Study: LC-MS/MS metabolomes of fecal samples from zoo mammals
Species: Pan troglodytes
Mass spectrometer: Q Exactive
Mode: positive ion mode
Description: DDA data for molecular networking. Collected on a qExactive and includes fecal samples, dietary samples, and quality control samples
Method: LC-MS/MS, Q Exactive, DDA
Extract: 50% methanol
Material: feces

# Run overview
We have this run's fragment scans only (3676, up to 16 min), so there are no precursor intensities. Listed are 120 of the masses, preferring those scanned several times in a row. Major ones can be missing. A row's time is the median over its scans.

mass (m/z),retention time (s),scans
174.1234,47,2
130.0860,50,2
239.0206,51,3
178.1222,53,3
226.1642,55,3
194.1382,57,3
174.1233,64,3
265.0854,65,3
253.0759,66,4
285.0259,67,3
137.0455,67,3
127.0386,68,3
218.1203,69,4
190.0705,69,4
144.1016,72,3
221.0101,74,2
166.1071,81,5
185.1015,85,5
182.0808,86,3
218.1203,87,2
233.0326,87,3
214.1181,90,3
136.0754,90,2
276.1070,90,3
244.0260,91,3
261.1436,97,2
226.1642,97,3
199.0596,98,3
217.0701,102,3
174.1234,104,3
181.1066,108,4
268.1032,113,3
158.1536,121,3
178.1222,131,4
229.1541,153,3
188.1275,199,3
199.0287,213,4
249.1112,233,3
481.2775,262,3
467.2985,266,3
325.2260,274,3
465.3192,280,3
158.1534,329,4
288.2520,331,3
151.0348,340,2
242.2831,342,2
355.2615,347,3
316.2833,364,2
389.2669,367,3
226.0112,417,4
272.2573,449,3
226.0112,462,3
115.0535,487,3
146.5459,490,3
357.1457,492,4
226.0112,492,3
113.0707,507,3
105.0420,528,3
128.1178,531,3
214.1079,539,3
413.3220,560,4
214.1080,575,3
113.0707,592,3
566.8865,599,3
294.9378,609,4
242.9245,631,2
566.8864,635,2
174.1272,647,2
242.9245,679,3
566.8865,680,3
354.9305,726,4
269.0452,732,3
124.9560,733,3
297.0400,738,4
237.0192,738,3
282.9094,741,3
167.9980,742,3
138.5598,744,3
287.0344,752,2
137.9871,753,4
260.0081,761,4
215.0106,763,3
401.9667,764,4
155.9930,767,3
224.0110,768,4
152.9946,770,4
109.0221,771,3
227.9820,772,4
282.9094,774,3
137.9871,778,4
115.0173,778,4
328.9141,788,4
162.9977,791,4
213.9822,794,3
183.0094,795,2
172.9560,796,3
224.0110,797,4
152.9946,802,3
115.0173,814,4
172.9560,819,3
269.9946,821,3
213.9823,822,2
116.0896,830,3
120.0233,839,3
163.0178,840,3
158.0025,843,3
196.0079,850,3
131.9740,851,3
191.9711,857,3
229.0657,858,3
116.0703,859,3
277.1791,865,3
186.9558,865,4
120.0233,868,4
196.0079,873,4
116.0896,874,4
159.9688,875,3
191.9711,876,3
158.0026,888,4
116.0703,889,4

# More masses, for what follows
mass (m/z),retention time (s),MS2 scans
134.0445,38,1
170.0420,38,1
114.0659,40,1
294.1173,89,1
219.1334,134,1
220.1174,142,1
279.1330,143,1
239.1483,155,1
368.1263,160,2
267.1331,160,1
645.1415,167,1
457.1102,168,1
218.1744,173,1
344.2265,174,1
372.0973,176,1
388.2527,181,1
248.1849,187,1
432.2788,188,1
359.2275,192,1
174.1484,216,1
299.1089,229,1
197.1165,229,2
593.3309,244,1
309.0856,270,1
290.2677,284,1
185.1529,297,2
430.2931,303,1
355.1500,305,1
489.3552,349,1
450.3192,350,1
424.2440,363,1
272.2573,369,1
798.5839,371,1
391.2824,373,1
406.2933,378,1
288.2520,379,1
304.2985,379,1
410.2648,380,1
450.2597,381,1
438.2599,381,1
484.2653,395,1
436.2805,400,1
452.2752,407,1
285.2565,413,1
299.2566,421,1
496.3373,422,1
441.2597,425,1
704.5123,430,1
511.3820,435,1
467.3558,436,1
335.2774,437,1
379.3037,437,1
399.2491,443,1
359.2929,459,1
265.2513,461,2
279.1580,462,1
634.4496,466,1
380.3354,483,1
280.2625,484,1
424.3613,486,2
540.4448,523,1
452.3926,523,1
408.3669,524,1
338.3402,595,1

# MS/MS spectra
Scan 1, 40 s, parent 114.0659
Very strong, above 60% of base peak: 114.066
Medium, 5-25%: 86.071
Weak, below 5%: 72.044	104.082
[M+H]+ of C4H7N3O, probably Creatinine, CN1CC(=O)NC1=N. Estimated probability 0.71.
Annotated peaks: m/z 72.044 C3H6NO+ (CH2N2 lost) | m/z 86.071 C3H8N3+ (CO lost) | m/z 114.066 C4H8N3O+ precursor
Possible structures (probability): Creatinine, CN1CC(=O)NC1=N as [M+H]+ (0.71) | Creatine, CN(CC(=O)O)C(=N)N as [M+H-H2O]+ (0.05) | something else (0.24)

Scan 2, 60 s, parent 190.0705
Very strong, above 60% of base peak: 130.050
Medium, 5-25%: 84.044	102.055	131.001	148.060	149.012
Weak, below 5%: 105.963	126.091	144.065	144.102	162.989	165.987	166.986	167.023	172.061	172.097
C7H11NO5, seen as [M+H]+. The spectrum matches N-acetyl-dl-glutamic acid, CC(O)=NC(CCC(=O)O)C(=O)O (MSI level 2). Compound class: Organic acids and derivatives > Carboxylic acids and derivatives.
Annotated peaks: m/z 84.044 C4H6NO+ | m/z 102.055 C4H8NO2+ (C3H4O3 lost) | m/z 130.050 C5H8NO3+ (C2H4O2 lost) | m/z 144.065 C6H10NO3+ (CH2O2 lost) | m/z 148.060 C5H10NO4+ (C2H2O lost) | m/z 172.061 C7H10NO4+ (H2O lost)

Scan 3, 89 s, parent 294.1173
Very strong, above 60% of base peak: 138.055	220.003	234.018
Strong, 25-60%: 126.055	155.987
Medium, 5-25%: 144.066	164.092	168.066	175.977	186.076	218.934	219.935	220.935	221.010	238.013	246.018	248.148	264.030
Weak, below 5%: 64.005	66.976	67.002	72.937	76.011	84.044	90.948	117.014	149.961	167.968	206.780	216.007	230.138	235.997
[M+H]+ of C11H19NO8; best candidate, uncertain: N-Acetylmuramic Acid, CC(=O)NC1C(O)OC(CO)C(O)C1OC(C)C(=O)O. Some main peaks are unassigned, so the spectrum may be mixed.

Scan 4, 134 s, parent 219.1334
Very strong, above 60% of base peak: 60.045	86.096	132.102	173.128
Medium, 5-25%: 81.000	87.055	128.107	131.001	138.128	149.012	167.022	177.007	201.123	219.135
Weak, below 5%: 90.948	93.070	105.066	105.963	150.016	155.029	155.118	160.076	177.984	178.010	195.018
C9H18N2O4, seen as [M+H]+. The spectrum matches Serylleucine, CC(C)CC(NC(=O)C(N)CO)C(=O)O (MSI level 2). Isomers are not excluded. Class: Organic acids and derivatives > Carboxylic acids and derivatives.
Annotated peaks: m/z 60.045 C2H6NO+ | m/z 86.096 C5H12N+ | m/z 87.055 C3H7N2O+ | m/z 105.066 C3H9N2O2+ | m/z 128.107 C7H14NO+ (C2H5NO3 lost) | m/z 132.102 C6H14NO2+ (C3H5NO2 lost) | m/z 155.118 C8H15N2O+ (CH2O2 + H2O lost) | m/z 173.128 C8H17N2O2+ (CH2O2 lost) | m/z 201.123 C9H17N2O3+ (H2O lost) | m/z 219.135 C9H19N2O4+ precursor

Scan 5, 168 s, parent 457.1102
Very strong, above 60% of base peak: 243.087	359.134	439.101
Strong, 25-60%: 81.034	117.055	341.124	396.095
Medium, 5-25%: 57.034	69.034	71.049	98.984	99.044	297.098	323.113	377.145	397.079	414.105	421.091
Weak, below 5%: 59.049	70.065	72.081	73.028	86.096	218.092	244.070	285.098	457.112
Putatively flavin mononucleotide (C17H21N4O9P, [M+H]+): Cc1cc2nc3c(=O)[nH]c(=O)nc-3n(CC(O)C(O)C(O)COP(=O)(O)O)c2cc1C. (Nucleosides, nucleotides, and analogues > Flavin nucleotides).
Annotated peaks: m/z 57.034 C3H5O+ | m/z 59.049 C3H7O+ | m/z 69.034 C4H5O+ | m/z 71.049 C4H7O+ | m/z 73.028 C3H5O2+ | m/z 81.034 C5H5O+ | m/z 98.984 H4O4P+ | m/z 99.044 C5H7O2+ | m/z 117.055 C5H9O3+ | m/z 218.092 C11H12N3O2+ | m/z 243.087 C12H11N4O2+ | m/z 359.134 C17H19N4O5+ (H3PO4 lost) | m/z 377.145 C17H21N4O6+ (HPO3 lost) | m/z 396.095 C16H19N3O7P+ (CH3NO2 lost) | m/z 414.105 C16H21N3O8P+ (HNCO lost) | m/z 421.091 C17H18N4O7P+ (2 H2O lost) | m/z 439.101 C17H20N4O8P+ (H2O lost) | m/z 457.112 C17H22N4O9P+ precursor

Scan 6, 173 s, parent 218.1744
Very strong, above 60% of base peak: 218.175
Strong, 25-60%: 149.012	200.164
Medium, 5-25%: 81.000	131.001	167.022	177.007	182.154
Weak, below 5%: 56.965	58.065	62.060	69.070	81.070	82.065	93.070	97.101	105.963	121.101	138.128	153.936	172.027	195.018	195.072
[M+H]+ of C11H23NO3; best candidate, uncertain: 9-(2-hydroxyethylamino)nonanoic acid, O=C(O)CCCCCCCCNCCO.

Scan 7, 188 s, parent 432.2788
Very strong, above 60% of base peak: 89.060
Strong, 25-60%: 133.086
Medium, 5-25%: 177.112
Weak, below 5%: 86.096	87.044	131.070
[M+NH4]+ of C18H38O10, probably Nonaethylene glycol, OCCOCCOCCOCCOCCOCCOCCOCCOCCO. Estimated probability 0.87. Class: Organooxygen compounds.
Annotated peaks: m/z 87.044 C4H7O2+ | m/z 89.060 C4H9O2+ | m/z 133.086 C6H13O3+ | m/z 177.112 C8H17O4+
Possible structures for C18H38O10 [M+NH4]+ (probability): Nonaethylene glycol, OCCOCCOCCOCCOCCOCCOCCOCCOCCO (0.87) | something else (0.13)

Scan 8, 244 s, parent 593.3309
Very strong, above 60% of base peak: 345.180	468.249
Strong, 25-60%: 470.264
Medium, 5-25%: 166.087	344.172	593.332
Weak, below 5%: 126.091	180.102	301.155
[M+H]+ of C33H44N4O6; best candidate, uncertain: Urobilinogen, CCC1=C(C)C(Cc2[nH]c(Cc3[nH]c(CC4NC(=O)C(C)=C4CC)c(C)c3CCC(=O)O)c(CCC(=O)O)c2C)NC1=O. Estimated probability 0.57. Class: Tetrapyrroles and derivatives.
Annotated peaks: m/z 166.087 C9H12NO2+ | m/z 301.155 C17H21N2O3+ | m/z 345.180 C19H25N2O4+ | m/z 468.249 C26H34N3O5+ | m/z 470.264 C26H36N3O5+ | m/z 593.332 C33H45N4O6+ precursor
Possible structures for C33H44N4O6 [M+H]+ (probability): Urobilinogen, CCC1=C(C)C(Cc2[nH]c(Cc3[nH]c(CC4NC(=O)C(C)=C4CC)c(C)c3CCC(=O)O)c(CCC(=O)O)c2C)NC1=O (0.57) | CCC=C(C)C(Cc1[nH]c(C=C2N=C(CC3NC(=O)C(C)=C3CC)C(C)=C2CCC(=O)O)c(CCC(=O)O)c1C)NC=O (0.04) | CCC1=C(C)C(Cc2[nH]c(Cc3[nH]c(CC4NC(=O)C(CC)=C4C)c(C)c3CCC(=O)O)c(CCC(=O)O)c2C)NC1=O (0.04) | something else (0.35)

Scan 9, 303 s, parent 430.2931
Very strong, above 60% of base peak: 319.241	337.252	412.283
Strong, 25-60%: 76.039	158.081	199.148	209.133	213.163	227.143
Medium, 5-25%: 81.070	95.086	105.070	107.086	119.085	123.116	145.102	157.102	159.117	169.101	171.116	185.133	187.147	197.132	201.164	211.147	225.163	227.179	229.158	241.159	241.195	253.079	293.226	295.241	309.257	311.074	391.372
[M+H-2H2O]+ of glycocholic acid (C26H43NO6); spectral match. CC(CCC(=O)NCC(=O)O)C1CCC2C3C(O)CC4CC(O)CCC4(C)C3CC(O)C12C. Class: Steroids and steroid derivatives.
Annotated peaks: m/z 76.039 C2H6NO2+ | m/z 81.070 C6H9+ | m/z 95.086 C7H11+ | m/z 105.070 C8H9+ | m/z 107.086 C8H11+ | m/z 119.085 C9H11+ | m/z 145.102 C11H13+ | m/z 157.102 C12H13+ | m/z 158.081 C7H12NO3+ | m/z 159.117 C12H15+ | m/z 169.101 C13H13+ | m/z 171.116 C13H15+ | m/z 185.133 C14H17+ | m/z 187.147 C14H19+ | m/z 197.132 C15H17+ | m/z 199.148 C15H19+ | m/z 201.164 C15H21+ | m/z 209.133 C16H17+ | m/z 211.147 C16H19+ | m/z 213.163 C16H21+ | m/z 225.163 C17H21+ | m/z 227.143 C16H19O+ | m/z 227.179 C17H23+ | m/z 229.158 C16H21O+ | m/z 241.159 C17H21O+ | m/z 241.195 C18H25+ | m/z 293.226 C22H29+ | m/z 295.241 C22H31+ | m/z 319.241 C24H31+ | m/z 337.252 C24H33O+ (C2H7NO3 lost) | m/z 412.283 C26H38NO3+ (H2O lost)

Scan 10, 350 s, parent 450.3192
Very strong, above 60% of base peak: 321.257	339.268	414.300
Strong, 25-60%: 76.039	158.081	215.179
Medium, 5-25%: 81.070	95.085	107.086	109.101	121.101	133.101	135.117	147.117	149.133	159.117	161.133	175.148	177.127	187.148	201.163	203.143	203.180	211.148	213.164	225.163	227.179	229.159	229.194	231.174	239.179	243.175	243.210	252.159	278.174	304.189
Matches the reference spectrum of Glycoursodeoxycholic acid. Formula C26H43NO5, ion [M+H]+, structure C12(C)CCC(O)CC1CC(O)C1C2CCC2(C)C(C(C)CCC(=O)NCC(=O)O)CCC12. Ambiguous: glycodeoxycholic acid (CC(CCC(=O)NCC(=O)O)C1CCC2C3CCC4CC(O)CCC4(C)C3CC(O)C12C) fits too. Class: Lipids and lipid-like molecules / Steroids and steroid derivatives.
Annotated peaks: m/z 76.039 C2H6NO2+ | m/z 81.070 C6H9+ | m/z 95.085 C7H11+ | m/z 107.086 C8H11+ | m/z 109.101 C8H13+ | m/z 121.101 C9H13+ | m/z 133.101 C10H13+ | m/z 135.117 C10H15+ | m/z 147.117 C11H15+ | m/z 149.133 C11H17+ | m/z 158.081 C7H12NO3+ | m/z 159.117 C12H15+ | m/z 161.133 C12H17+ | m/z 175.148 C13H19+ | m/z 177.127 C12H17O+ | m/z 187.148 C14H19+ | m/z 201.163 C15H21+ | m/z 203.180 C15H23+ | m/z 211.148 C16H19+ | m/z 213.164 C16H21+ | m/z 215.179 C16H23+ | m/z 227.179 C17H23+ | m/z 229.159 C16H21O+ | m/z 229.194 C17H25+ | m/z 239.179 C18H23+ | m/z 243.210 C18H27+ | m/z 252.159 C14H22NO3+ | m/z 321.257 C24H33+ | m/z 339.268 C24H35O+ | m/z 414.300 C26H40NO3+ (2 H2O lost)

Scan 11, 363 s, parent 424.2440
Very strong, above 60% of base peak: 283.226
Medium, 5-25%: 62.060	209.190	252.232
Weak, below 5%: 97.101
lysophosphatidylethanolamine; LPE 14:1; C19H38NO7P; [M+H]+. Double-bond position and branching are not determined.
Annotated peaks: m/z 62.060 C2H8NO+ | m/z 209.190 C14H25O+ | m/z 252.232 C16H30NO+ | m/z 283.226 C17H31O3+

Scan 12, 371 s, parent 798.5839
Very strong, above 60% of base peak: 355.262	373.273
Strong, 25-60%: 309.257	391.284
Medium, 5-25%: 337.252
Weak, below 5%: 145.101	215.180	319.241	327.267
[2M+NH4]+ of C24H38O4; probably 12-Ketolithocholic acid, CC(CCC(=O)O)C1CCC2C3CCC4CC(O)CCC4(C)C3CC(=O)C12C or a near isomer. Estimated probability 0.72. Class: Steroids and steroid derivatives. This ion alone may not settle the call.
Annotated peaks: m/z 309.257 C23H33+ | m/z 337.252 C24H33O+ | m/z 355.262 C24H35O2+ | m/z 373.273 C24H37O3+ | m/z 391.284 C24H39O4+

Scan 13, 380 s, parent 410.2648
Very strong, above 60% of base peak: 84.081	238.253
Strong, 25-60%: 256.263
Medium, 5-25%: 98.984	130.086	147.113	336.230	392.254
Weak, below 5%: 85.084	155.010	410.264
Likely the lipid LPE O-14:1 (C19H40NO6P, [M+H]+). Estimated probability 0.88.
Annotated peaks: m/z 84.081 C5H10N+ | m/z 98.984 H4O4P+ | m/z 130.086 C6H12NO2+ | m/z 155.010 C3H8O5P+ | m/z 238.253 C16H32N+ | m/z 256.263 C16H34NO+ | m/z 336.230 C16H35NO4P+ (C3H6O2 lost) | m/z 392.254 C19H39NO5P+ (H2O lost) | m/z 410.264 C19H41NO6P+ precursor

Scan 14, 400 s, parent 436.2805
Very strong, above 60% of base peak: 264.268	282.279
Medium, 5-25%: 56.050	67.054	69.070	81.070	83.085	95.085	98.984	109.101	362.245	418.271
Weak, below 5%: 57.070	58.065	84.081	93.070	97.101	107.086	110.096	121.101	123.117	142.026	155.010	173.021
Likely the lipid LPE O-16:2 (C21H42NO6P, [M+H]+). Estimated probability 0.75.
Annotated peaks: m/z 56.050 C3H6N+ | m/z 67.054 C5H7+ | m/z 69.070 C5H9+ | m/z 81.070 C6H9+ | m/z 83.085 C6H11+ | m/z 95.085 C7H11+ | m/z 97.101 C7H13+ | m/z 98.984 H4O4P+ | m/z 109.101 C8H13+ | m/z 121.101 C9H13+ | m/z 123.117 C9H15+ | m/z 155.010 C3H8O5P+ | m/z 173.021 C3H10O6P+ | m/z 264.268 C18H34N+ | m/z 282.279 C18H36NO+ | m/z 362.245 C18H37NO4P+ (C3H6O2 lost) | m/z 418.271 C21H41NO5P+ (H2O lost)

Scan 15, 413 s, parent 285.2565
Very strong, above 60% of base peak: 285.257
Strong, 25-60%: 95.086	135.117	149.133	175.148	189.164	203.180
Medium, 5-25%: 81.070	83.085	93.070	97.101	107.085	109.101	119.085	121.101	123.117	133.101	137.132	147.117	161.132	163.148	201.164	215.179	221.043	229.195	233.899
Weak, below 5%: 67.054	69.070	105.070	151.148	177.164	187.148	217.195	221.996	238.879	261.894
[M+H-2H2O]+ of C21H36O2; best candidate, uncertain: pregnanediol, CC(O)C1CCC2C3CCC4CC(O)CCC4(C)C3CCC12C. Estimated probability 0.52.
Annotated peaks: m/z 67.054 C5H7+ | m/z 69.070 C5H9+ | m/z 81.070 C6H9+ | m/z 83.085 C6H11+ | m/z 93.070 C7H9+ | m/z 95.086 C7H11+ | m/z 97.101 C7H13+ | m/z 105.070 C8H9+ | m/z 107.085 C8H11+ | m/z 109.101 C8H13+ | m/z 119.085 C9H11+ | m/z 121.101 C9H13+ | m/z 123.117 C9H15+ | m/z 133.101 C10H13+ | m/z 135.117 C10H15+ | m/z 137.132 C10H17+ | m/z 147.117 C11H15+ | m/z 149.133 C11H17+ | m/z 151.148 C11H19+ | m/z 161.132 C12H17+ | m/z 163.148 C12H19+ | m/z 175.148 C13H19+ | m/z 177.164 C13H21+ | m/z 187.148 C14H19+ (C7H14 lost) | m/z 189.164 C14H21+ (C7H12 lost) | m/z 201.164 C15H21+ (C6H12 lost) | m/z 203.180 C15H23+ (C6H10 lost) | m/z 215.179 C16H23+ (C5H10 lost) | m/z 217.195 C16H25+ (C5H8 lost) | m/z 229.195 C17H25+ (C4H8 lost) | m/z 285.257 C21H33+ precursor
Possible structures for C21H36O2 [M+H-2H2O]+ (probability): pregnanediol, CC(O)C1CCC2C3CCC4CC(O)CCC4(C)C3CCC12C (0.52) | something else (0.48)

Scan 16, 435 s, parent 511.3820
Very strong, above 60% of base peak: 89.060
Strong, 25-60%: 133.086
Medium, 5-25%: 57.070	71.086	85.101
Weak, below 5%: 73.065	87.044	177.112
Tentatively CCCCCCCCCCOCCOCCOCCOCCOCCOCCOCCOCCO or a related isomer (C26H54O9, [M+H]+). Estimated probability 0.62. Class: Organooxygen compounds.
Annotated peaks: m/z 57.070 C4H9+ | m/z 71.086 C5H11+ | m/z 85.101 C6H13+ | m/z 89.060 C4H9O2+ | m/z 133.086 C6H13O3+

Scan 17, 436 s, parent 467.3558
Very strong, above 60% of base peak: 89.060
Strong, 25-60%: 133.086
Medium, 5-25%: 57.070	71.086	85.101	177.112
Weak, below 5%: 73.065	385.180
Tentatively CCCCCCCCCCOCCOCCOCCOCCOCCOCCOCCO or a related isomer (C24H50O8, [M+H]+). Estimated probability 0.56. Class: Organooxygen compounds.
Annotated peaks: m/z 57.070 C4H9+ | m/z 71.086 C5H11+ | m/z 85.101 C6H13+ | m/z 89.060 C4H9O2+ | m/z 133.086 C6H13O3+ | m/z 177.112 C8H17O4+

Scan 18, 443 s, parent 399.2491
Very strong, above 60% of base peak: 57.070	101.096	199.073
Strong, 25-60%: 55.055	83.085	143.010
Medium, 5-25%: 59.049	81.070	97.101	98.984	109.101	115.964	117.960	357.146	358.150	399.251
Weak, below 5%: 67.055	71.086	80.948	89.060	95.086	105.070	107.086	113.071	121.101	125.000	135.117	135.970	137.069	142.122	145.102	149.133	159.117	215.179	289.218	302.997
Tentative: Tri(butoxyethyl)phosphate (C18H39O7P, [M+H]+), CCCCOCCOP(=O)(OCCOCCCC)OCCOCCCC, or a close isomer. Belongs to Organic acids and derivatives / Organic phosphoric acids and derivatives.
Annotated peaks: m/z 55.055 C4H7+ | m/z 57.070 C4H9+ | m/z 59.049 C3H7O+ | m/z 83.085 C6H11+ | m/z 89.060 C4H9O2+ | m/z 98.984 H4O4P+ | m/z 101.096 C6H13O+ | m/z 125.000 C2H6O4P+ | m/z 143.010 C2H8O5P+ | m/z 199.073 C6H16O5P+ | m/z 399.251 C18H40O7P+ precursor

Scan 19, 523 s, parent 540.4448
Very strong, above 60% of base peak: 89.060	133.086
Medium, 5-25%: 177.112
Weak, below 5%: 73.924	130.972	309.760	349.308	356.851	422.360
Tentatively CCCCCCCCCCCCCCOCCOCCOCCOCCOCCOCCOCCO or a related isomer (C28H58O8, [M+NH4]+). Estimated probability 0.58. Class: Organooxygen compounds.

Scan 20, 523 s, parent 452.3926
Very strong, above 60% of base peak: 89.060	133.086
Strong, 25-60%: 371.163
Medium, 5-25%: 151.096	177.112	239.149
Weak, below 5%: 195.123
[M+NH4]+ of C24H50O6; probably CCCCCCCCCCCCCCOCCOCCOCCOCCOCCO or a near isomer. Estimated probability 0.73. Class: Organooxygen compounds.
Annotated peaks: m/z 151.096 C6H15O4+ | m/z 239.149 C10H23O6+

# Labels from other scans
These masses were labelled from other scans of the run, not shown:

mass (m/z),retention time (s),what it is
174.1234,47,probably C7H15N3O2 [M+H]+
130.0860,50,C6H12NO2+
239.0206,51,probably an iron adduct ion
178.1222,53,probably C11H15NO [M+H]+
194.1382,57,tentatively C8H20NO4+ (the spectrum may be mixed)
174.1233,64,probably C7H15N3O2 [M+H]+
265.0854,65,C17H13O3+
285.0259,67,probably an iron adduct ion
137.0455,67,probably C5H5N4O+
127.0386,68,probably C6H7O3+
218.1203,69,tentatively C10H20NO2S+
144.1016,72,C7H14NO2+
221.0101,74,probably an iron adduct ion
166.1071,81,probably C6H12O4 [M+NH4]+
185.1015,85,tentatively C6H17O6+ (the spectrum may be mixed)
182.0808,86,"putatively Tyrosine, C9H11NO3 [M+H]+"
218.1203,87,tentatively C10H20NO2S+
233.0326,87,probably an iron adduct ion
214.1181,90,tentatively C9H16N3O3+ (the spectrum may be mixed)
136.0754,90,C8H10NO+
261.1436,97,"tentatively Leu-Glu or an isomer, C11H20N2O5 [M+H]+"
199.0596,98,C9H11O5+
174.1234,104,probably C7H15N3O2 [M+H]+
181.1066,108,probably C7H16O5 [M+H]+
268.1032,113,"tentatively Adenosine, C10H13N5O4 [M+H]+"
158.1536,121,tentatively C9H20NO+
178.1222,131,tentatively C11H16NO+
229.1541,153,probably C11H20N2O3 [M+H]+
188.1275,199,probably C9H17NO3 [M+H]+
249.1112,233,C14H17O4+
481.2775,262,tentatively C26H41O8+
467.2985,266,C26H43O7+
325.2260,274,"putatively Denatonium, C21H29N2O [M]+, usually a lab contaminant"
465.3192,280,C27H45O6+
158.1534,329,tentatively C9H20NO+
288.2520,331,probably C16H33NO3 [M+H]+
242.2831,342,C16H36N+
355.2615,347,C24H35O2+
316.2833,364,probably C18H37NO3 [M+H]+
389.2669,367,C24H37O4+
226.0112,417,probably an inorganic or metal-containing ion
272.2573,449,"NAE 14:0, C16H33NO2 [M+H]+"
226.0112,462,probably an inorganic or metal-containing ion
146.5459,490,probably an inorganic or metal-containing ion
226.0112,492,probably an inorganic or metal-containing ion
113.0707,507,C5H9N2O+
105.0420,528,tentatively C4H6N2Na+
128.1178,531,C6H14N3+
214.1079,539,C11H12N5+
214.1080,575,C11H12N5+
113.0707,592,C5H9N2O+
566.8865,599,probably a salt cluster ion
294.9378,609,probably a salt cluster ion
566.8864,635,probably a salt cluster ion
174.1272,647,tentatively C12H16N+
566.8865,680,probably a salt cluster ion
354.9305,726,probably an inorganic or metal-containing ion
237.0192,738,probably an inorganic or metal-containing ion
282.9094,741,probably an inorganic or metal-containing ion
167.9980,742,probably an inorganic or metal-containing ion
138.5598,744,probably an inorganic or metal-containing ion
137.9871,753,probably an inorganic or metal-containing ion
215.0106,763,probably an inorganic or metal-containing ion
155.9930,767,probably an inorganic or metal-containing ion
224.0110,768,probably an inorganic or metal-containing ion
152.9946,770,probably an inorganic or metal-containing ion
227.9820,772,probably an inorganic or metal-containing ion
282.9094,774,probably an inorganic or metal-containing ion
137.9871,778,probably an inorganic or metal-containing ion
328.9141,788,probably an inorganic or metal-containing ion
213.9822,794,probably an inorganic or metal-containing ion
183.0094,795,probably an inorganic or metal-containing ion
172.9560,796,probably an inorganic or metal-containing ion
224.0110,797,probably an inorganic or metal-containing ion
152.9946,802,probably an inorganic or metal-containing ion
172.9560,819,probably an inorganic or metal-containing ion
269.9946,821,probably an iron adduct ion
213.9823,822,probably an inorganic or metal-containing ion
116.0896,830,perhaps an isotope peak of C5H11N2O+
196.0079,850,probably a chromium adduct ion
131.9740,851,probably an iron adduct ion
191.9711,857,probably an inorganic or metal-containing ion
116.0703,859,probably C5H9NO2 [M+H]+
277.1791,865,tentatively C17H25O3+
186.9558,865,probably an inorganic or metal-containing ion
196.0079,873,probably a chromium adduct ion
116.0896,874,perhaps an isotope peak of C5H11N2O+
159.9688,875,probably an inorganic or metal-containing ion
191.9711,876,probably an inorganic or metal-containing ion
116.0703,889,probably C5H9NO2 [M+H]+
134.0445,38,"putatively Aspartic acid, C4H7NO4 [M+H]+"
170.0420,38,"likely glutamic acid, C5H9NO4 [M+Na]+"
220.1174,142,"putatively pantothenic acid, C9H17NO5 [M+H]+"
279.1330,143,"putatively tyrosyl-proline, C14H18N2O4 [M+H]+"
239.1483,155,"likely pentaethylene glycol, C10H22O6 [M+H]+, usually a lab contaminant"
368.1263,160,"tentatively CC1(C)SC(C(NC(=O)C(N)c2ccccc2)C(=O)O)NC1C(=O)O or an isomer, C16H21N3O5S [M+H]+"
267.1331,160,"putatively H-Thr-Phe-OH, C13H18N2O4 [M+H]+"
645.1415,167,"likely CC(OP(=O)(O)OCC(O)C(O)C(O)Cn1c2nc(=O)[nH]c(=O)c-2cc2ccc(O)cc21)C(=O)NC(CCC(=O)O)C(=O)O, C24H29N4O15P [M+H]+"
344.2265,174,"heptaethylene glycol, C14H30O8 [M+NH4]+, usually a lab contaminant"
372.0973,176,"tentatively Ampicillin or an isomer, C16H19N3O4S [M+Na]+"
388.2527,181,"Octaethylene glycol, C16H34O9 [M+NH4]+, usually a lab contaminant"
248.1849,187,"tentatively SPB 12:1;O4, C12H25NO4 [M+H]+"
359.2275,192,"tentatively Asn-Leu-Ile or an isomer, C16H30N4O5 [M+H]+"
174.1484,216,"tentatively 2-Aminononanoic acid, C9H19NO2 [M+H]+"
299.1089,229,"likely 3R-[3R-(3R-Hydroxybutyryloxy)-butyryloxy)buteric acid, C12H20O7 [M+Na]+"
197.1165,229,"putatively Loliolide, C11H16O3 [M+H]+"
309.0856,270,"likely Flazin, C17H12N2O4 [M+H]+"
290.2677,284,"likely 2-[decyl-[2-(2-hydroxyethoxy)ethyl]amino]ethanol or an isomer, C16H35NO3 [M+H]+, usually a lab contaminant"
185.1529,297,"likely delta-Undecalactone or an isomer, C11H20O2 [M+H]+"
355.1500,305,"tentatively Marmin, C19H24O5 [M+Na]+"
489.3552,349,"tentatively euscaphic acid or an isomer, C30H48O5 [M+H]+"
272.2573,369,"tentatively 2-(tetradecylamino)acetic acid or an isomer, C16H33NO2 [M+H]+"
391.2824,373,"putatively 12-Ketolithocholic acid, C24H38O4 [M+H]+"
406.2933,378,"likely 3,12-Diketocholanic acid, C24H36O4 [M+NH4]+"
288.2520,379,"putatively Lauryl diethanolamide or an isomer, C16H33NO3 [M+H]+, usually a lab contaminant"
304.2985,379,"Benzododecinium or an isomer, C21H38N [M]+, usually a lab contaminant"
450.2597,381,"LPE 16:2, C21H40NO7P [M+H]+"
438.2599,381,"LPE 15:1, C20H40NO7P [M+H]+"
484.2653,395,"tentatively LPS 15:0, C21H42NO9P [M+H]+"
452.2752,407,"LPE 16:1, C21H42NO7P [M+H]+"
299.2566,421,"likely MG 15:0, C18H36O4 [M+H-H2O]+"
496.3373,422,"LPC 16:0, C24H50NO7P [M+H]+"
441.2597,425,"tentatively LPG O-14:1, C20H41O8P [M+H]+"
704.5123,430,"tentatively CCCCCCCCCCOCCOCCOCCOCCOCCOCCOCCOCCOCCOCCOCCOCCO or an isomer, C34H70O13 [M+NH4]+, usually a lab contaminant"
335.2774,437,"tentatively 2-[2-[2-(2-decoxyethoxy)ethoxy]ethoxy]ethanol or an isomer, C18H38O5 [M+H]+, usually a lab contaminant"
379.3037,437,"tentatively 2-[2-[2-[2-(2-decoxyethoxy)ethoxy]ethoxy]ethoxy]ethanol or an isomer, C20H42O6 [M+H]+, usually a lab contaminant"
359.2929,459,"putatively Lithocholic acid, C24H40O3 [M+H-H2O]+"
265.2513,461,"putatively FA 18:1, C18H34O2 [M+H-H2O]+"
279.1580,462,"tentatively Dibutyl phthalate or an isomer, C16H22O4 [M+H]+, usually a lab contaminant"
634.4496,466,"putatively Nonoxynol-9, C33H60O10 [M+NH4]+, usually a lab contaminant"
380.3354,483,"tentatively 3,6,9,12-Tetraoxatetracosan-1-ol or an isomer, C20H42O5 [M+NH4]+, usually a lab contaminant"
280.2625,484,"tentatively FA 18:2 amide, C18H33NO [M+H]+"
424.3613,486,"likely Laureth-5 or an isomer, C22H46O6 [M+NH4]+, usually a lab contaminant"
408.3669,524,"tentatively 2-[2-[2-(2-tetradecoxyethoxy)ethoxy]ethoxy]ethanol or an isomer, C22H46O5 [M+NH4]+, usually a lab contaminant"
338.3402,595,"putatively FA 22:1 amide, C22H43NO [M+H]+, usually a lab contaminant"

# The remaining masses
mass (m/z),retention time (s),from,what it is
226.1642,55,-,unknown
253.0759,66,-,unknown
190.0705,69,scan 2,"putatively N-acetyl-dl-glutamic acid, C7H11NO5 [M+H]+"
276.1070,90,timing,probably [M+H-H2O]+ of the molecule that gives 294.1173 (tentatively N-Acetylmuramic Acid)
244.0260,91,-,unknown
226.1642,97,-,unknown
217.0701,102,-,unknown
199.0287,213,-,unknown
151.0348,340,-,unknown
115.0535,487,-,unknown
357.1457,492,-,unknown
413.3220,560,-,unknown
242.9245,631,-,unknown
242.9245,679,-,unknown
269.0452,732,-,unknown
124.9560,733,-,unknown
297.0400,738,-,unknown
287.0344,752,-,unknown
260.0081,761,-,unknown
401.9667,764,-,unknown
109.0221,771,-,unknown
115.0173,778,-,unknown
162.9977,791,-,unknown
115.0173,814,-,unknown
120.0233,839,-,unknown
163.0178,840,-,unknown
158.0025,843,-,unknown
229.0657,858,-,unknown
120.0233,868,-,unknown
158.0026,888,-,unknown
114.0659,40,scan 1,"likely Creatinine, C4H7N3O [M+H]+"
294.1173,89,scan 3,"tentatively N-Acetylmuramic Acid, C11H19NO8 [M+H]+ (the spectrum may be mixed)"
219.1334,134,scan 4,"putatively Serylleucine or an isomer, C9H18N2O4 [M+H]+"
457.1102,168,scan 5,"putatively flavin mononucleotide, C17H21N4O9P [M+H]+"
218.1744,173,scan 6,"tentatively 9-(2-hydroxyethylamino)nonanoic acid, C11H23NO3 [M+H]+"
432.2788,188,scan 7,"likely Nonaethylene glycol, C18H38O10 [M+NH4]+, usually a lab contaminant"
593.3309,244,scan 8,"tentatively Urobilinogen, C33H44N4O6 [M+H]+"
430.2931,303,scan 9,"putatively glycocholic acid, C26H43NO6 [M+H-2H2O]+"
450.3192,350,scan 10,"putatively Glycoursodeoxycholic acid or an isomer, C26H43NO5 [M+H]+"
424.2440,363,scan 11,"LPE 14:1, C19H38NO7P [M+H]+"
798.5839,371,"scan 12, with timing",probably [2M+NH4]+ of the molecule that gives 391.2824 (putatively 12-Ketolithocholic acid)
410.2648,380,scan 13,"likely LPE O-14:1, C19H40NO6P [M+H]+"
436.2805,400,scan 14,"likely LPE O-16:2, C21H42NO6P [M+H]+"
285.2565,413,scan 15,"tentatively pregnanediol, C21H36O2 [M+H-2H2O]+"
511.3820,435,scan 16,"tentatively CCCCCCCCCCOCCOCCOCCOCCOCCOCCOCCOCCO or an isomer, C26H54O9 [M+H]+, usually a lab contaminant"
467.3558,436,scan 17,"tentatively CCCCCCCCCCOCCOCCOCCOCCOCCOCCOCCO or an isomer, C24H50O8 [M+H]+, usually a lab contaminant"
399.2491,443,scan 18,"tentatively Tri(butoxyethyl)phosphate or an isomer, C18H39O7P [M+H]+, usually a lab contaminant"
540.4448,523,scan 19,"tentatively CCCCCCCCCCCCCCOCCOCCOCCOCCOCCOCCOCCO or an isomer, C28H58O8 [M+NH4]+, usually a lab contaminant"
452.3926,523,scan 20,"likely CCCCCCCCCCCCCCOCCOCCOCCOCCOCCO or an isomer, C24H50O6 [M+NH4]+, usually a lab contaminant"

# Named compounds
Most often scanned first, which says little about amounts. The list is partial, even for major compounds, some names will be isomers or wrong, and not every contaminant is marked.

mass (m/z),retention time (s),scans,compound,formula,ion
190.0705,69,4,putatively N-acetyl-dl-glutamic acid,C7H11NO5,[M+H]+
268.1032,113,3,tentatively Adenosine,C10H13N5O4,[M+H]+
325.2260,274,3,"putatively Denatonium, usually a lab contaminant",C21H29N2O,[M]+
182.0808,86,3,putatively Tyrosine,C9H11NO3,[M+H]+
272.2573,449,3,NAE 14:0,C16H33NO2,[M+H]+
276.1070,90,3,tentatively N-Acetylmuramic Acid (the spectrum may be mixed),C11H19NO8,probably [M+H-H2O]+
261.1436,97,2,tentatively Leu-Glu or an isomer,C11H20N2O5,[M+H]+
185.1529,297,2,likely delta-Undecalactone or an isomer,C11H20O2,[M+H]+
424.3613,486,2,"likely Laureth-5 or an isomer, usually a lab contaminant",C22H46O6,[M+NH4]+
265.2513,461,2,putatively FA 18:1,C18H34O2,[M+H-H2O]+
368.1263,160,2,tentatively CC1(C)SC(C(NC(=O)C(N)c2ccccc2)C(=O)O)NC1C(=O)O or an isomer,C16H21N3O5S,[M+H]+
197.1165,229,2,putatively Loliolide,C11H16O3,[M+H]+
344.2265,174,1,"heptaethylene glycol, usually a lab contaminant",C14H30O8,[M+NH4]+
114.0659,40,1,likely Creatinine,C4H7N3O,[M+H]+
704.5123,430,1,"tentatively CCCCCCCCCCOCCOCCOCCOCCOCCOCCOCCOCCOCCOCCOCCOCCO or an isomer, usually a lab contaminant",C34H70O13,[M+NH4]+
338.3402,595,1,"putatively FA 22:1 amide, usually a lab contaminant",C22H43NO,[M+H]+
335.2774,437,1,"tentatively 2-[2-[2-(2-decoxyethoxy)ethoxy]ethoxy]ethanol or an isomer, usually a lab contaminant",C18H38O5,[M+H]+
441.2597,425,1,tentatively LPG O-14:1,C20H41O8P,[M+H]+
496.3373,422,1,LPC 16:0,C24H50NO7P,[M+H]+
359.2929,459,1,putatively Lithocholic acid,C24H40O3,[M+H-H2O]+
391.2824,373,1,putatively 12-Ketolithocholic acid,C24H38O4,[M+H]+
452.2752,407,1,LPE 16:1,C21H42NO7P,[M+H]+
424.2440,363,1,LPE 14:1,C19H38NO7P,[M+H]+
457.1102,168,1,putatively flavin mononucleotide,C17H21N4O9P,[M+H]+
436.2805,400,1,likely LPE O-16:2,C21H42NO6P,[M+H]+
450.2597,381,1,LPE 16:2,C21H40NO7P,[M+H]+
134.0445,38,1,putatively Aspartic acid,C4H7NO4,[M+H]+
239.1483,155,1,"likely pentaethylene glycol, usually a lab contaminant",C10H22O6,[M+H]+
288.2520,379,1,"putatively Lauryl diethanolamide or an isomer, usually a lab contaminant",C16H33NO3,[M+H]+
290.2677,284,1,"likely 2-[decyl-[2-(2-hydroxyethoxy)ethyl]amino]ethanol or an isomer, usually a lab contaminant",C16H35NO3,[M+H]+
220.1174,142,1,putatively pantothenic acid,C9H17NO5,[M+H]+
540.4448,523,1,"tentatively CCCCCCCCCCCCCCOCCOCCOCCOCCOCCOCCOCCO or an isomer, usually a lab contaminant",C28H58O8,[M+NH4]+
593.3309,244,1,tentatively Urobilinogen,C33H44N4O6,[M+H]+
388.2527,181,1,"Octaethylene glycol, usually a lab contaminant",C16H34O9,[M+NH4]+
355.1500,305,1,tentatively Marmin,C19H24O5,[M+Na]+
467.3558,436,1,"tentatively CCCCCCCCCCOCCOCCOCCOCCOCCOCCOCCO or an isomer, usually a lab contaminant",C24H50O8,[M+H]+
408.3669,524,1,"tentatively 2-[2-[2-(2-tetradecoxyethoxy)ethoxy]ethoxy]ethanol or an isomer, usually a lab contaminant",C22H46O5,[M+NH4]+
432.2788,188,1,"likely Nonaethylene glycol, usually a lab contaminant",C18H38O10,[M+NH4]+
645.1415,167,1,likely CC(OP(=O)(O)OCC(O)C(O)C(O)Cn1c2nc(=O)[nH]c(=O)c-2cc2ccc(O)cc21)C(=O)NC(CCC(=O)O)C(=O)O,C24H29N4O15P,[M+H]+
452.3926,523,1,"likely CCCCCCCCCCCCCCOCCOCCOCCOCCOCCO or an isomer, usually a lab contaminant",C24H50O6,[M+NH4]+
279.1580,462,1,"tentatively Dibutyl phthalate or an isomer, usually a lab contaminant",C16H22O4,[M+H]+
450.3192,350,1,putatively Glycoursodeoxycholic acid or an isomer,C26H43NO5,[M+H]+
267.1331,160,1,putatively H-Thr-Phe-OH,C13H18N2O4,[M+H]+
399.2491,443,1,"tentatively Tri(butoxyethyl)phosphate or an isomer, usually a lab contaminant",C18H39O7P,[M+H]+
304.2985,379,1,"Benzododecinium or an isomer, usually a lab contaminant",C21H38N,[M]+
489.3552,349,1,tentatively euscaphic acid or an isomer,C30H48O5,[M+H]+
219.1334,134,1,putatively Serylleucine or an isomer,C9H18N2O4,[M+H]+
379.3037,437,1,"tentatively 2-[2-[2-[2-(2-decoxyethoxy)ethoxy]ethoxy]ethoxy]ethanol or an isomer, usually a lab contaminant",C20H42O6,[M+H]+
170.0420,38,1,likely glutamic acid,C5H9NO4,[M+Na]+
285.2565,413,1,tentatively pregnanediol,C21H36O2,[M+H-2H2O]+
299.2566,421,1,likely MG 15:0,C18H36O4,[M+H-H2O]+
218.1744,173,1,tentatively 9-(2-hydroxyethylamino)nonanoic acid,C11H23NO3,[M+H]+
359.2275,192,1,tentatively Asn-Leu-Ile or an isomer,C16H30N4O5,[M+H]+
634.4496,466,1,"putatively Nonoxynol-9, usually a lab contaminant",C33H60O10,[M+NH4]+
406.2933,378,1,"likely 3,12-Diketocholanic acid",C24H36O4,[M+NH4]+
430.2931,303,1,putatively glycocholic acid,C26H43NO6,[M+H-2H2O]+
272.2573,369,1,tentatively 2-(tetradecylamino)acetic acid or an isomer,C16H33NO2,[M+H]+
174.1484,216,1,tentatively 2-Aminononanoic acid,C9H19NO2,[M+H]+
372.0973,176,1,tentatively Ampicillin or an isomer,C16H19N3O4S,[M+Na]+
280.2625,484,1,tentatively FA 18:2 amide,C18H33NO,[M+H]+
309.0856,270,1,likely Flazin,C17H12N2O4,[M+H]+
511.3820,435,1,"tentatively CCCCCCCCCCOCCOCCOCCOCCOCCOCCOCCOCCO or an isomer, usually a lab contaminant",C26H54O9,[M+H]+
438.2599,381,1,LPE 15:1,C20H40NO7P,[M+H]+
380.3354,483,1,"tentatively 3,6,9,12-Tetraoxatetracosan-1-ol or an isomer, usually a lab contaminant",C20H42O5,[M+NH4]+
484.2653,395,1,tentatively LPS 15:0,C21H42NO9P,[M+H]+
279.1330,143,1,putatively tyrosyl-proline,C14H18N2O4,[M+H]+
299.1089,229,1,likely 3R-[3R-(3R-Hydroxybutyryloxy)-butyryloxy)buteric acid,C12H20O7,[M+Na]+
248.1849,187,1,tentatively SPB 12:1;O4,C12H25NO4,[M+H]+
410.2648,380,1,likely LPE O-14:1,C19H40NO6P,[M+H]+